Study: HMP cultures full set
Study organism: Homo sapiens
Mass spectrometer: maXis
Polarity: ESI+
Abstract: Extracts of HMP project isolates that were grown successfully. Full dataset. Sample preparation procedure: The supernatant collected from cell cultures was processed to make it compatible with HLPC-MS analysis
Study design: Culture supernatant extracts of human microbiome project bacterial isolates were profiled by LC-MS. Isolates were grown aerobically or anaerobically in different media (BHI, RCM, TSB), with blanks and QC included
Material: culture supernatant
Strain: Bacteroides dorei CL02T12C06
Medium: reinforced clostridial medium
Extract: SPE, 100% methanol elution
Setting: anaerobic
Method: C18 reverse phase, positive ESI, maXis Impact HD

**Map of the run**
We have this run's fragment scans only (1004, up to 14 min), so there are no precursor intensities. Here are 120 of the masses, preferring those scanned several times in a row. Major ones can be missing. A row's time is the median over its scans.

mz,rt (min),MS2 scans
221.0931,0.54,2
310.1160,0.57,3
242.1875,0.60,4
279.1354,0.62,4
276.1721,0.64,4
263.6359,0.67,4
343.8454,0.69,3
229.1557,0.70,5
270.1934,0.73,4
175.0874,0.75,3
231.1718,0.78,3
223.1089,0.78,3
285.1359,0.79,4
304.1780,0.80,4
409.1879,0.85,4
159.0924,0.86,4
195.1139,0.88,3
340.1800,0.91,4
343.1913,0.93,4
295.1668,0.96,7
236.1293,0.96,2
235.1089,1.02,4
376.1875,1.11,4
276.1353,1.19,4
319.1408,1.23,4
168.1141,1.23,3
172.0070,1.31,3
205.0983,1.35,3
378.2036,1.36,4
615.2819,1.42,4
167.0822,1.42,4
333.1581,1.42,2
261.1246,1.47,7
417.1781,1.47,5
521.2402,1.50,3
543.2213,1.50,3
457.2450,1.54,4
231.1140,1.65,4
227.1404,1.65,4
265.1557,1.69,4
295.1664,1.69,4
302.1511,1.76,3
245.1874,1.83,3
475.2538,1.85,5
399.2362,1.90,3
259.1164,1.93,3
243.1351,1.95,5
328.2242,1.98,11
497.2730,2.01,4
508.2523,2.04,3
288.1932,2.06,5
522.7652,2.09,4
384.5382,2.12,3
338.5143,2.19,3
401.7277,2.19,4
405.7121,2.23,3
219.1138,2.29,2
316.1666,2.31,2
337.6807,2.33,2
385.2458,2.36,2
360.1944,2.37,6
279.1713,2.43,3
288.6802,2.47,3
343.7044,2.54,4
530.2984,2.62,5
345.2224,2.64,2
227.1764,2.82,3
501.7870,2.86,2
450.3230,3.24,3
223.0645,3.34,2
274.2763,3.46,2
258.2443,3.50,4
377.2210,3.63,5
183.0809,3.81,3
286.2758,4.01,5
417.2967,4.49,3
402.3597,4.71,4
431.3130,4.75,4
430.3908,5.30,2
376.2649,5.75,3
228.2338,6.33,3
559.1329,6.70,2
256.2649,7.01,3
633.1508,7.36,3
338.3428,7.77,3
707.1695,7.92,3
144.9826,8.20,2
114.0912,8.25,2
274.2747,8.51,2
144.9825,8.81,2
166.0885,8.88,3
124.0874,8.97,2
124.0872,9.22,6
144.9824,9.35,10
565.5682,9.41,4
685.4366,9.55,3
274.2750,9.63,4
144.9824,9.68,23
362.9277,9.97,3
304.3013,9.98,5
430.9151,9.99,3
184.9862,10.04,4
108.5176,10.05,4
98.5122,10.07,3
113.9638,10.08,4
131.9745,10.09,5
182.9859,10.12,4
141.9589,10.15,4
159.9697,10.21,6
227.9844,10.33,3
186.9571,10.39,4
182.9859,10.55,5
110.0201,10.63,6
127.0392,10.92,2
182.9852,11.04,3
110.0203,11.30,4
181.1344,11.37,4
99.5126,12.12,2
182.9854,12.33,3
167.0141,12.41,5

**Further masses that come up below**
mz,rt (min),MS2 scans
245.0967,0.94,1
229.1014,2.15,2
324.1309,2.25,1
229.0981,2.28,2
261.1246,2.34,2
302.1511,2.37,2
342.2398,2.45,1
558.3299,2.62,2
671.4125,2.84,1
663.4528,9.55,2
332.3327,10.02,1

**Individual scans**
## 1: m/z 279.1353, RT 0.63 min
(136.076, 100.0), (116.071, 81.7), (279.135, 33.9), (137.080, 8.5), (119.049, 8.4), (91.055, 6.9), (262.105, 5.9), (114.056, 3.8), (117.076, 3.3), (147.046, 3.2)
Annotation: [M+H]+ of tyrosyl-proline (C14H18N2O4); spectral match. OC(=O)C1CCCN1C(=O)C(N)Cc1ccc(O)cc1.
Peak formulas, by exact mass:
- 91.055 C7H7+ benzyl/tropylium
- 116.071 C5H10NO2+
- 119.049 C8H7O+
- 136.076 C8H10NO+ tyrosine immonium
- 262.105 C14H16NO4+
- 279.135 C14H19N2O4+ precursor

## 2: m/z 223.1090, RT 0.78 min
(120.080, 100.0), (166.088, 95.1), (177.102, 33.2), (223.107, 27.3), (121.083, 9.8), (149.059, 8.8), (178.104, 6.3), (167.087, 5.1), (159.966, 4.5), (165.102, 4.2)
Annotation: Neutral formula C11H14N2O3 ([M+H]+); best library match Glycyl-L-phenylalanine, SMILES NCC(=O)NC(Cc1ccccc1)C(=O)O.
Peak formulas, by exact mass:
- 120.080 C8H10N+ phenylalanine immonium
- 149.059 C9H9O2+
- 177.102 C10H13N2O+
- 223.107 C11H15N2O3+ precursor

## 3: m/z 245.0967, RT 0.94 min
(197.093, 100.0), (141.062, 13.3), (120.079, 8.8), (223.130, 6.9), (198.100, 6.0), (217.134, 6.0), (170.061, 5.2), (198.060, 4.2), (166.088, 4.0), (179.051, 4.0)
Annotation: Tentatively CSCCC1NC(=O)C2CC(O)CN2C1=O or a related isomer (C10H16N2O3S, [M+H]+). A better scan would help confirm this.
Peak formulas, by exact mass:
- 120.079 C8H10N+
- 197.093 C9H13N2O3+

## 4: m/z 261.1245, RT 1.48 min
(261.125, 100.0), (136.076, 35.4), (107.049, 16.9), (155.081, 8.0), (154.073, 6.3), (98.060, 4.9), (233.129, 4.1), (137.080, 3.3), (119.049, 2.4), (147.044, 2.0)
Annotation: C14H16N2O3, [M+H]+: cyclo(tyrosyl-prolyl) or an isomer (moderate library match). O=C1C(Cc2ccc(O)cc2)N=C(O)C2CCCN12.
Peak formulas, by exact mass:
- 98.060 C5H8NO+
- 107.049 C7H7O+
- 119.049 C8H7O+
- 136.076 C8H10NO+
- 147.044 C9H7O2+
- 154.073 C7H10N2O2+•
- 155.081 C7H11N2O2+
- 233.129 C13H17N2O2+
- 261.125 C14H17N2O3+ precursor

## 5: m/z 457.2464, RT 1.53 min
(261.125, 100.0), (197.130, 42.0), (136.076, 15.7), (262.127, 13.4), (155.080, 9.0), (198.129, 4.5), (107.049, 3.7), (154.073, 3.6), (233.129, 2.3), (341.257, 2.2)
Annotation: Tentatively Mabetailiamide, CC(C)C1NC(=O)C2CCCN2C(=O)C(Cc2ccc(O)cc2)NC(=O)C2CCCN2C1=O or a related isomer (C24H32N4O5, [M+H]+). Class: Carboxylic acids and derivatives.
Peak formulas, by exact mass:
- 136.076 C8H10NO+
- 155.080 C7H11N2O2+

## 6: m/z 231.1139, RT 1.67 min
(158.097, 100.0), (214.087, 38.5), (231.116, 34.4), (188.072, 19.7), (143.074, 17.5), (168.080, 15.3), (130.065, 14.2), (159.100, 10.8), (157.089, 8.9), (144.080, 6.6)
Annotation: C13H14N2O2, seen as [M+H]+. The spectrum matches Tetrahydroharman-3-carboxylic acid, CC1NC(C(=O)O)Cc2c1[nH]c1ccccc21 (MSI level 2).
Peak formulas, by exact mass:
- 130.065 C9H8N+ indolylmethyl (quinolinium)
- 158.097 C11H12N+
- 168.080 C12H10N+
- 214.087 C13H12NO2+

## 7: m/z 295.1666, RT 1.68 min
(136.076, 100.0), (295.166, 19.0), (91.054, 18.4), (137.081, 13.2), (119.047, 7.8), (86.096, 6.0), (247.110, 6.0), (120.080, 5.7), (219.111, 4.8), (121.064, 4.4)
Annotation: Likely H-Tyr-Leu-OH, CC(C)CC(NC(=O)C(N)Cc1ccc(O)cc1)C(=O)O or a close isomer (C15H22N2O4, [M+H]+).
Peak formulas, by exact mass:
- 86.096 C5H12N+
- 91.054 C7H7+
- 120.080 C8H10N+
- 121.064 C8H9O+
- 136.076 C8H10NO+
- 219.111 C12H15N2O2+
- 295.166 C15H23N2O4+ precursor
Chance of each structure for C15H22N2O4 [M+H]+:
- H-Tyr-Leu-OH, CC(C)CC(NC(=O)C(N)Cc1ccc(O)cc1)C(=O)O 0.38
- H-Tyr-Ile-OH, CCC(C)C(NC(=O)C(N)Cc1ccc(O)cc1)C(=O)O 0.09
- none of these 0.53

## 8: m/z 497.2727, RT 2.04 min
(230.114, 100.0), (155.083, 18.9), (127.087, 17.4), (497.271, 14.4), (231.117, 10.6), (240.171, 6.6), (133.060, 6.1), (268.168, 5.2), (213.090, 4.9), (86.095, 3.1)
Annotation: Tentatively CCC(C)C(NC(=O)C1CCCN1C(=O)CN)C(=O)N1CCCC1C(=O)NC(CC(N)=O)C(=O)O or a related isomer (C22H36N6O7, [M+H]+). Class: Polypeptides.
Peak formulas, by exact mass:
- 127.087 C6H11N2O+
- 133.060 C4H9N2O3+
- 213.090 C14H13O2+
- 240.171 C12H22N3O2+
- 497.271 C22H37N6O7+ precursor

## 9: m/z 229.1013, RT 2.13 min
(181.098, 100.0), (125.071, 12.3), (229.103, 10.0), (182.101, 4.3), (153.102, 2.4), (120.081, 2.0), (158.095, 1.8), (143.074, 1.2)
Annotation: Tentatively cyclo(methionylpropyl), CSCCC1NC(=O)C2CCCN2C1=O or a related isomer (C10H16N2O2S, [M+H]+).
Peak formulas, by exact mass:
- 125.071 C6H9N2O+
- 181.098 C9H13N2O2+

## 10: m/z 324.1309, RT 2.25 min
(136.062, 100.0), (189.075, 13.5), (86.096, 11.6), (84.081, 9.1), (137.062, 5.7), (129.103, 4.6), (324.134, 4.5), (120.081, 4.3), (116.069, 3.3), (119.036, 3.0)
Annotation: Likely CCOC1OC2C(CO)OC(n3cnc4c(N)ncnc43)C2O1 or a close isomer (C13H17N5O5, [M+H]+).
Peak formulas, by exact mass:
- 84.081 C5H10N+
- 86.096 C5H12N+
- 120.081 C8H10N+
- 129.103 C6H13N2O+
- 189.075 C8H13O5+
Chance of each structure for C13H17N5O5 [M+H]+:
- CCOC1OC2C(CO)OC(n3cnc4c(N)ncnc43)C2O1 0.18
- CCC(=O)OC1C(O)C(CO)OC1n1cnc2c(N)ncnc21 0.06
- none of these 0.76

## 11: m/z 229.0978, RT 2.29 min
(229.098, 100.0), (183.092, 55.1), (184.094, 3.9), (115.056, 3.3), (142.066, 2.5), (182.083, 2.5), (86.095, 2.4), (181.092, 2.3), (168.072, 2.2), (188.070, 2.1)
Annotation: [M+H]+ of C13H12N2O2; best candidate, uncertain: CC1=NC(C(=O)O)Cc2c1[nH]c1ccccc21. A better scan would help confirm this.
Peak formulas, by exact mass:
- 183.092 C12H11N2+
- 229.098 C13H13N2O2+ precursor
Chance of each structure for C13H12N2O2 [M+H]+:
- CC1=NC(C(=O)O)Cc2c1[nH]c1ccccc21 0.56
- none of these 0.44

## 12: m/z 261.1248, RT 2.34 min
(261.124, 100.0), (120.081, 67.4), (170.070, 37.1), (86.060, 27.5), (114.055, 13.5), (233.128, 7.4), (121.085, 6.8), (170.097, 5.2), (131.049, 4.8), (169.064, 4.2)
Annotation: [M+H]+ of C14H16N2O3; best candidate, uncertain: cyclo(Phe-4-Hyp), O=C1C(Cc2ccccc2)N=C(O)C2CC(O)CN12.
Peak formulas, by exact mass:
- 86.060 C4H8NO+
- 114.055 C5H8NO2+
- 120.081 C8H10N+
- 131.049 C9H7O+
- 169.064 C12H9O+
- 170.097 C12H12N+
- 233.128 C13H17N2O2+
- 261.124 C14H17N2O3+ precursor
Chance of each structure for C14H16N2O3 [M+H]+:
- cyclo(Phe-4-Hyp), O=C1C(Cc2ccccc2)N=C(O)C2CC(O)CN12 0.70
- cyclo(-L-Phe-D-6-Hyp), O=C1C(Cc2ccccc2)N=C(O)C2(O)CCCN12 0.10
- none of these 0.20

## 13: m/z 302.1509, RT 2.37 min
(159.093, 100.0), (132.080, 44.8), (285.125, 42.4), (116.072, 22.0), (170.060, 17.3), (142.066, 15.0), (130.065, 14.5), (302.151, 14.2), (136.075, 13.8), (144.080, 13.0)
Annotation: Likely trp-pro, NC(Cc1c[nH]c2ccccc12)C(=O)N1CCCC1C(=O)O or a close isomer (C16H19N3O3, [M+H]+).

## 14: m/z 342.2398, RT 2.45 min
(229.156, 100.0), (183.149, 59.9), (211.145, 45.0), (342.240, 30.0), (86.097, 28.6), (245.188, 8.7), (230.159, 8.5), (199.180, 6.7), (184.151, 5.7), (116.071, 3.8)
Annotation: diprotin A, CCC(C)C(N)C(=O)N1CCCC1C(=O)NC(C(=O)O)C(C)CC or a close isomer (C17H31N3O4, [M+H]+).
Peak formulas, by exact mass:
- 86.097 C5H12N+
- 183.149 C10H19N2O+
- 199.180 C11H23N2O+
- 229.156 C11H21N2O3+
- 342.240 C17H32N3O4+ precursor
Chance of each structure for C17H31N3O4 [M+H]+:
- diprotin A, CCC(C)C(N)C(=O)N1CCCC1C(=O)NC(C(=O)O)C(C)CC 0.19
- Leu-Pro-Ile, CCC(C)C(NC(=O)C1CCCN1C(=O)C(N)CC(C)C)C(=O)O 0.07
- Ile-Pro-Leu, CCC(C)C(N)C(=O)N1CCCC1C(=O)NC(CC(C)C)C(=O)O 0.06
- Leu-Pro-Leu, CC(C)CC(N)C(=O)N1CCCC1C(=O)NC(CC(C)C)C(=O)O 0.05
- none of these 0.63

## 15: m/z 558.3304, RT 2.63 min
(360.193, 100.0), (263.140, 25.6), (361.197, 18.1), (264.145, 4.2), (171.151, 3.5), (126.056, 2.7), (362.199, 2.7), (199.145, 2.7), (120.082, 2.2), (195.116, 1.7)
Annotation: Likely CC(C)C(N)C(=O)NC(C(=O)N1CCCC1C(=O)N1CCCC1C(=O)NC(Cc1ccccc1)C(=O)O)C(C)C or a close isomer (C29H43N5O6, [M+H]+). Class: Polypeptides.
Peak formulas, by exact mass:
- 360.193 C19H26N3O4+

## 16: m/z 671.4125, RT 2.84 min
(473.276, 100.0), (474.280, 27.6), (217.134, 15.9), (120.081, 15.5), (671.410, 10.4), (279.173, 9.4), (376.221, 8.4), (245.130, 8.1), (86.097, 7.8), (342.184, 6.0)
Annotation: Tentatively CC(C)CC(NC(=O)C(Cc1ccccc1)NC(=O)C1CCCN1C(=O)C1CCCN1C(=O)C(NC(=O)C(N)C(C)C)C(C)C)C(=O)O or a related isomer (C35H54N6O7, [M+H]+). Class: Polypeptides.
Peak formulas, by exact mass:
- 86.097 C5H12N+
- 120.081 C8H10N+
- 217.134 C13H17N2O+
- 245.130 C19H17+
- 279.173 C20H23O+
- 342.184 C24H24NO+
- 376.221 C20H30N3O4+
- 473.276 C25H37N4O5+
- 671.410 C35H55N6O7+ precursor

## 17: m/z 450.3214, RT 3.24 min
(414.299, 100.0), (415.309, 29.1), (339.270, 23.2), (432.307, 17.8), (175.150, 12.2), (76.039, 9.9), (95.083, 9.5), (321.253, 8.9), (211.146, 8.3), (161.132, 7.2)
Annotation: Glycoursodeoxycholic acid, CC(CCC(=O)NCC(=O)O)C1CCC2C3C(O)CC4CC(O)CCC4(C)C3CCC12C or a close isomer (C26H43NO5, [M+H]+). Class: Steroids and steroid derivatives.
Peak formulas, by exact mass:
- 76.039 C2H6NO2+
- 161.132 C12H17+
- 211.146 C16H19+
- 339.270 C24H35O+
- 414.299 C26H40NO3+
- 415.309 C26H41NO3+•
- 432.307 C26H42NO4+

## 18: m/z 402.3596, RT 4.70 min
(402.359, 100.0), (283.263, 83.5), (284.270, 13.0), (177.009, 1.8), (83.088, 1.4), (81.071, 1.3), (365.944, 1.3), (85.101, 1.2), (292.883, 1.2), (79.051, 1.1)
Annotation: Tentatively 2-hexadecanoyloxyethyl-bis(2-hydroxyethyl)-methylazanium, CCCCCCCCCCCCCCCC(=O)OCC[N+](C)(CCO)CCO or a related isomer (C23H48NO4, [M]+).
Peak formulas, by exact mass:
- 283.263 C18H35O2+
- 402.359 C23H48NO4+ precursor

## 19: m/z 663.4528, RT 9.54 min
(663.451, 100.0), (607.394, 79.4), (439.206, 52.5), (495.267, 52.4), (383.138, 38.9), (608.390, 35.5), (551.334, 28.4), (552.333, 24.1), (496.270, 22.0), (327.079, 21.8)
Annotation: Likely Tris(2,4-di-tert-butylphenyl)phosphate, CC(C)(C)c1ccc(OP(=O)(Oc2ccc(C(C)(C)C)cc2C(C)(C)C)Oc2ccc(C(C)(C)C)cc2C(C)(C)C)c(C(C)(C)C)c1 (C42H63O4P, [M+H]+).
Peak formulas, by exact mass:
- 383.138 C22H24O4P+
- 495.267 C30H40O4P+
- 552.333 C34H49O4P+•
- 607.394 C38H56O4P+
- 663.451 C42H64O4P+ precursor
Chance of each structure for C42H63O4P [M+H]+:
- Tris(2,4-di-tert-butylphenyl)phosphate, CC(C)(C)c1ccc(OP(=O)(Oc2ccc(C(C)(C)C)cc2C(C)(C)C)Oc2ccc(C(C)(C)C)cc2C(C)(C)C)c(C(C)(C)C)c1 0.80
- none of these 0.20

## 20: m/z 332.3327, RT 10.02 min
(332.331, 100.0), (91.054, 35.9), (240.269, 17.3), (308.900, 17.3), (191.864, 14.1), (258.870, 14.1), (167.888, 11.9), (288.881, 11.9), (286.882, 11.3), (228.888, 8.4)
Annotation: Tentatively Benzyl-dimethyl-tetradecylammonium, CCCCCCCCCCCCCC[N+](C)(C)Cc1ccccc1 or a related isomer (C23H42N, [M]+).

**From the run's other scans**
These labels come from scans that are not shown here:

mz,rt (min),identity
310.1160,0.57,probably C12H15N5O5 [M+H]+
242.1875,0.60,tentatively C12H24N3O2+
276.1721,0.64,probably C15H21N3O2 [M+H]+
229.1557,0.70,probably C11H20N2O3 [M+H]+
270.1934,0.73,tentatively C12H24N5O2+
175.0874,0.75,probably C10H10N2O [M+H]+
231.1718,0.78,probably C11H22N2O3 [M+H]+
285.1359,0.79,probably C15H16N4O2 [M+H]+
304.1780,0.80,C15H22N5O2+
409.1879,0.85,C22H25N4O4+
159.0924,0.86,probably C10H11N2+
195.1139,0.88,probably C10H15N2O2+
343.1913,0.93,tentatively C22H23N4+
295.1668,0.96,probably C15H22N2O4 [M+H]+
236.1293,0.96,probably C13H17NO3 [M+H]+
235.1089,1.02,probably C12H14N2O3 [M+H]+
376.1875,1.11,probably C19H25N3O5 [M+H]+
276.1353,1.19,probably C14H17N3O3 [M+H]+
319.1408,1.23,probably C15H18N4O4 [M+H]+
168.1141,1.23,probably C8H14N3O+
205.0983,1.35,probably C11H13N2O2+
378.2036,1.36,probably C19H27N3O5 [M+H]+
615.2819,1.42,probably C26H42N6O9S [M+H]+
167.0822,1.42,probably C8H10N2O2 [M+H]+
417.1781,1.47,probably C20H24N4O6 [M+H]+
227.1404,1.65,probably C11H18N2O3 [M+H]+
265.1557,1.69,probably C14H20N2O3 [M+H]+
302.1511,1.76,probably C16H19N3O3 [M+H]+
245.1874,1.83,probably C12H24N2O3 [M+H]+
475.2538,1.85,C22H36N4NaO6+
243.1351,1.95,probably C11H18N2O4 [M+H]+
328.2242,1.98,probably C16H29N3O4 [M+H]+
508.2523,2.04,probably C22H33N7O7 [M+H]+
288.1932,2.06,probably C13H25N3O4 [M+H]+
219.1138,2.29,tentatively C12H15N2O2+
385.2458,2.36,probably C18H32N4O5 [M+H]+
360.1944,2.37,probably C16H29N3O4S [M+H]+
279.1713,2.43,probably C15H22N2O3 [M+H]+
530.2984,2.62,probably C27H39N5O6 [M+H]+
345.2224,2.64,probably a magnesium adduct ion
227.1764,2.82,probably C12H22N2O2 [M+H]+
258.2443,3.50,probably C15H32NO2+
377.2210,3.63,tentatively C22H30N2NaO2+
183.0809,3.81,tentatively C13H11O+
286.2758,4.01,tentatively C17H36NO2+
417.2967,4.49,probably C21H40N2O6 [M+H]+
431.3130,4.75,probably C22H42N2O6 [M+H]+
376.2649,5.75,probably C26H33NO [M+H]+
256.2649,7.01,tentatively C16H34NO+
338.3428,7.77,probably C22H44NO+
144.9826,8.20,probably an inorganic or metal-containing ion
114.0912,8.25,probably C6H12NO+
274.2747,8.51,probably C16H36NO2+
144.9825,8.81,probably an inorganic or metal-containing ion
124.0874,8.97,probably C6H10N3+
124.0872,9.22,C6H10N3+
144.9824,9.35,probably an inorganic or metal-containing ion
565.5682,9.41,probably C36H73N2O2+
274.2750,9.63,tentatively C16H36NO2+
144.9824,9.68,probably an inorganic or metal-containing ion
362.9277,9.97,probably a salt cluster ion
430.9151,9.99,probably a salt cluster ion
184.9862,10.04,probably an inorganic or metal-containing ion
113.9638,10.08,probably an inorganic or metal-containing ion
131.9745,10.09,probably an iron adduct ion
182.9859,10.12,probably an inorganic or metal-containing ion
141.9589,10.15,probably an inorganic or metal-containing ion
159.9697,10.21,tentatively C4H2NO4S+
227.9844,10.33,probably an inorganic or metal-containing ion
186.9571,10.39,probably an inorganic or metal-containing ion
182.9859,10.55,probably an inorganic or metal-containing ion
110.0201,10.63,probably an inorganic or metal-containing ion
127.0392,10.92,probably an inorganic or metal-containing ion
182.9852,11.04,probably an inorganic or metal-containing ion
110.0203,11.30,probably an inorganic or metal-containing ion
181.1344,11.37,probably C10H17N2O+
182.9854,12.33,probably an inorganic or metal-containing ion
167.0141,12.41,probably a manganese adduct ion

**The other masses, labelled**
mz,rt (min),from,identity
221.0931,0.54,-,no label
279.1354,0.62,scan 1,"putatively tyrosyl-proline, C14H18N2O4 [M+H]+"
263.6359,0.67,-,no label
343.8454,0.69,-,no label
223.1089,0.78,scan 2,"putatively Glycyl-L-phenylalanine, C11H14N2O3 [M+H]+"
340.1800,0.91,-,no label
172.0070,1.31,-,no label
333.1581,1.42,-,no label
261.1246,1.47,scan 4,"tentatively cyclo(tyrosyl-prolyl) or an isomer, C14H16N2O3 [M+H]+"
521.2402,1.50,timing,probably [2M+H]+ of the molecule that gives 261.1246 (tentatively cyclo(tyrosyl-prolyl) or an isomer)
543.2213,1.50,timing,probably [2M+Na]+ of the molecule that gives 261.1246 (tentatively cyclo(tyrosyl-prolyl) or an isomer)
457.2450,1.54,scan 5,"tentatively Mabetailiamide or an isomer, C24H32N4O5 [M+H]+"
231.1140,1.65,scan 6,"putatively Tetrahydroharman-3-carboxylic acid, C13H14N2O2 [M+H]+"
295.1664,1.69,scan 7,"likely H-Tyr-Leu-OH or an isomer, C15H22N2O4 [M+H]+"
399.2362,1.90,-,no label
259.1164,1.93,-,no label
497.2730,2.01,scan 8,"tentatively CCC(C)C(NC(=O)C1CCCN1C(=O)CN)C(=O)N1CCCC1C(=O)NC(CC(N)=O)C(=O)O or an isomer, C22H36N6O7 [M+H]+"
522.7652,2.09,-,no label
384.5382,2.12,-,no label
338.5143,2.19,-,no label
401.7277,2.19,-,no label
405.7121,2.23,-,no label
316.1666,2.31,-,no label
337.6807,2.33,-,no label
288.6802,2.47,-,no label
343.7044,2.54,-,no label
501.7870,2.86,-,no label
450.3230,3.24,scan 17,"Glycoursodeoxycholic acid or an isomer, C26H43NO5 [M+H]+"
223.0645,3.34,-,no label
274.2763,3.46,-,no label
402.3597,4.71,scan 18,"tentatively 2-hexadecanoyloxyethyl-bis(2-hydroxyethyl)-methylazanium or an isomer, C23H48NO4 [M]+, usually a lab contaminant"
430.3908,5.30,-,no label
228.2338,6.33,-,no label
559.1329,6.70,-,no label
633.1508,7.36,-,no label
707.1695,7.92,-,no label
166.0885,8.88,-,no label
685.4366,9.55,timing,"probably [M+Na]+ of the molecule that gives 663.4528 (likely Tris(2,4-di-tert-butylphenyl)phosphate), usually a lab contaminant"
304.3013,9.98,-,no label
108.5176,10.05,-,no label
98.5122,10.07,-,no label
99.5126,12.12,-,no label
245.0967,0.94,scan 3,"tentatively CSCCC1NC(=O)C2CC(O)CN2C1=O or an isomer, C10H16N2O3S [M+H]+"
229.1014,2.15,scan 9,"tentatively cyclo(methionylpropyl) or an isomer, C10H16N2O2S [M+H]+"
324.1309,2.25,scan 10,"likely CCOC1OC2C(CO)OC(n3cnc4c(N)ncnc43)C2O1 or an isomer, C13H17N5O5 [M+H]+"
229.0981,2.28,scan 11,"tentatively CC1=NC(C(=O)O)Cc2c1[nH]c1ccccc21, C13H12N2O2 [M+H]+"
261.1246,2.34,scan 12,"tentatively cyclo(Phe-4-Hyp), C14H16N2O3 [M+H]+"
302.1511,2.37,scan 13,"likely trp-pro or an isomer, C16H19N3O3 [M+H]+"
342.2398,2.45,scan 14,"diprotin A or an isomer, C17H31N3O4 [M+H]+"
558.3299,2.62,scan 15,"likely CC(C)C(N)C(=O)NC(C(=O)N1CCCC1C(=O)N1CCCC1C(=O)NC(Cc1ccccc1)C(=O)O)C(C)C or an isomer, C29H43N5O6 [M+H]+"
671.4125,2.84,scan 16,"tentatively CC(C)CC(NC(=O)C(Cc1ccccc1)NC(=O)C1CCCN1C(=O)C1CCCN1C(=O)C(NC(=O)C(N)C(C)C)C(C)C)C(=O)O or an isomer, C35H54N6O7 [M+H]+"
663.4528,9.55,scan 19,"likely Tris(2,4-di-tert-butylphenyl)phosphate, C42H63O4P [M+H]+, usually a lab contaminant"
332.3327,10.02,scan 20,"tentatively Benzyl-dimethyl-tetradecylammonium or an isomer, C23H42N [M]+, usually a lab contaminant"

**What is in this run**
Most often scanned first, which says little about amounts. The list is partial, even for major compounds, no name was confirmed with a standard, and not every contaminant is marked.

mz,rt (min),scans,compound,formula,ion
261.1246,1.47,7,tentatively cyclo(tyrosyl-prolyl) or an isomer,C14H16N2O3,[M+H]+
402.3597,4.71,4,"tentatively 2-hexadecanoyloxyethyl-bis(2-hydroxyethyl)-methylazanium or an isomer, usually a lab contaminant",C23H48NO4,[M]+
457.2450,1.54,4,tentatively Mabetailiamide or an isomer,C24H32N4O5,[M+H]+
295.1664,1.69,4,likely H-Tyr-Leu-OH or an isomer,C15H22N2O4,[M+H]+
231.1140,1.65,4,putatively Tetrahydroharman-3-carboxylic acid,C13H14N2O2,[M+H]+
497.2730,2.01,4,tentatively CCC(C)C(NC(=O)C1CCCN1C(=O)CN)C(=O)N1CCCC1C(=O)NC(CC(N)=O)C(=O)O or an isomer,C22H36N6O7,[M+H]+
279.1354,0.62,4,putatively tyrosyl-proline,C14H18N2O4,[M+H]+
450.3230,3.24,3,Glycoursodeoxycholic acid or an isomer,C26H43NO5,[M+H]+
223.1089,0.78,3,putatively Glycyl-L-phenylalanine,C11H14N2O3,[M+H]+
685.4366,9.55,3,"likely Tris(2,4-di-tert-butylphenyl)phosphate, usually a lab contaminant",C42H63O4P,probably [M+Na]+
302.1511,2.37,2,likely trp-pro or an isomer,C16H19N3O3,[M+H]+
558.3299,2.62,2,likely CC(C)C(N)C(=O)NC(C(=O)N1CCCC1C(=O)N1CCCC1C(=O)NC(Cc1ccccc1)C(=O)O)C(C)C or an isomer,C29H43N5O6,[M+H]+
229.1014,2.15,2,tentatively cyclo(methionylpropyl) or an isomer,C10H16N2O2S,[M+H]+
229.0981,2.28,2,tentatively CC1=NC(C(=O)O)Cc2c1[nH]c1ccccc21,C13H12N2O2,[M+H]+
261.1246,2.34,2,tentatively cyclo(Phe-4-Hyp),C14H16N2O3,[M+H]+
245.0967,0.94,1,tentatively CSCCC1NC(=O)C2CC(O)CN2C1=O or an isomer,C10H16N2O3S,[M+H]+
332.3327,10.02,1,"tentatively Benzyl-dimethyl-tetradecylammonium or an isomer, usually a lab contaminant",C23H42N,[M]+
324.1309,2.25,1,likely CCOC1OC2C(CO)OC(n3cnc4c(N)ncnc43)C2O1 or an isomer,C13H17N5O5,[M+H]+
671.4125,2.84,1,tentatively CC(C)CC(NC(=O)C(Cc1ccccc1)NC(=O)C1CCCN1C(=O)C1CCCN1C(=O)C(NC(=O)C(N)C(C)C)C(C)C)C(=O)O or an isomer,C35H54N6O7,[M+H]+
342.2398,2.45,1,diprotin A or an isomer,C17H31N3O4,[M+H]+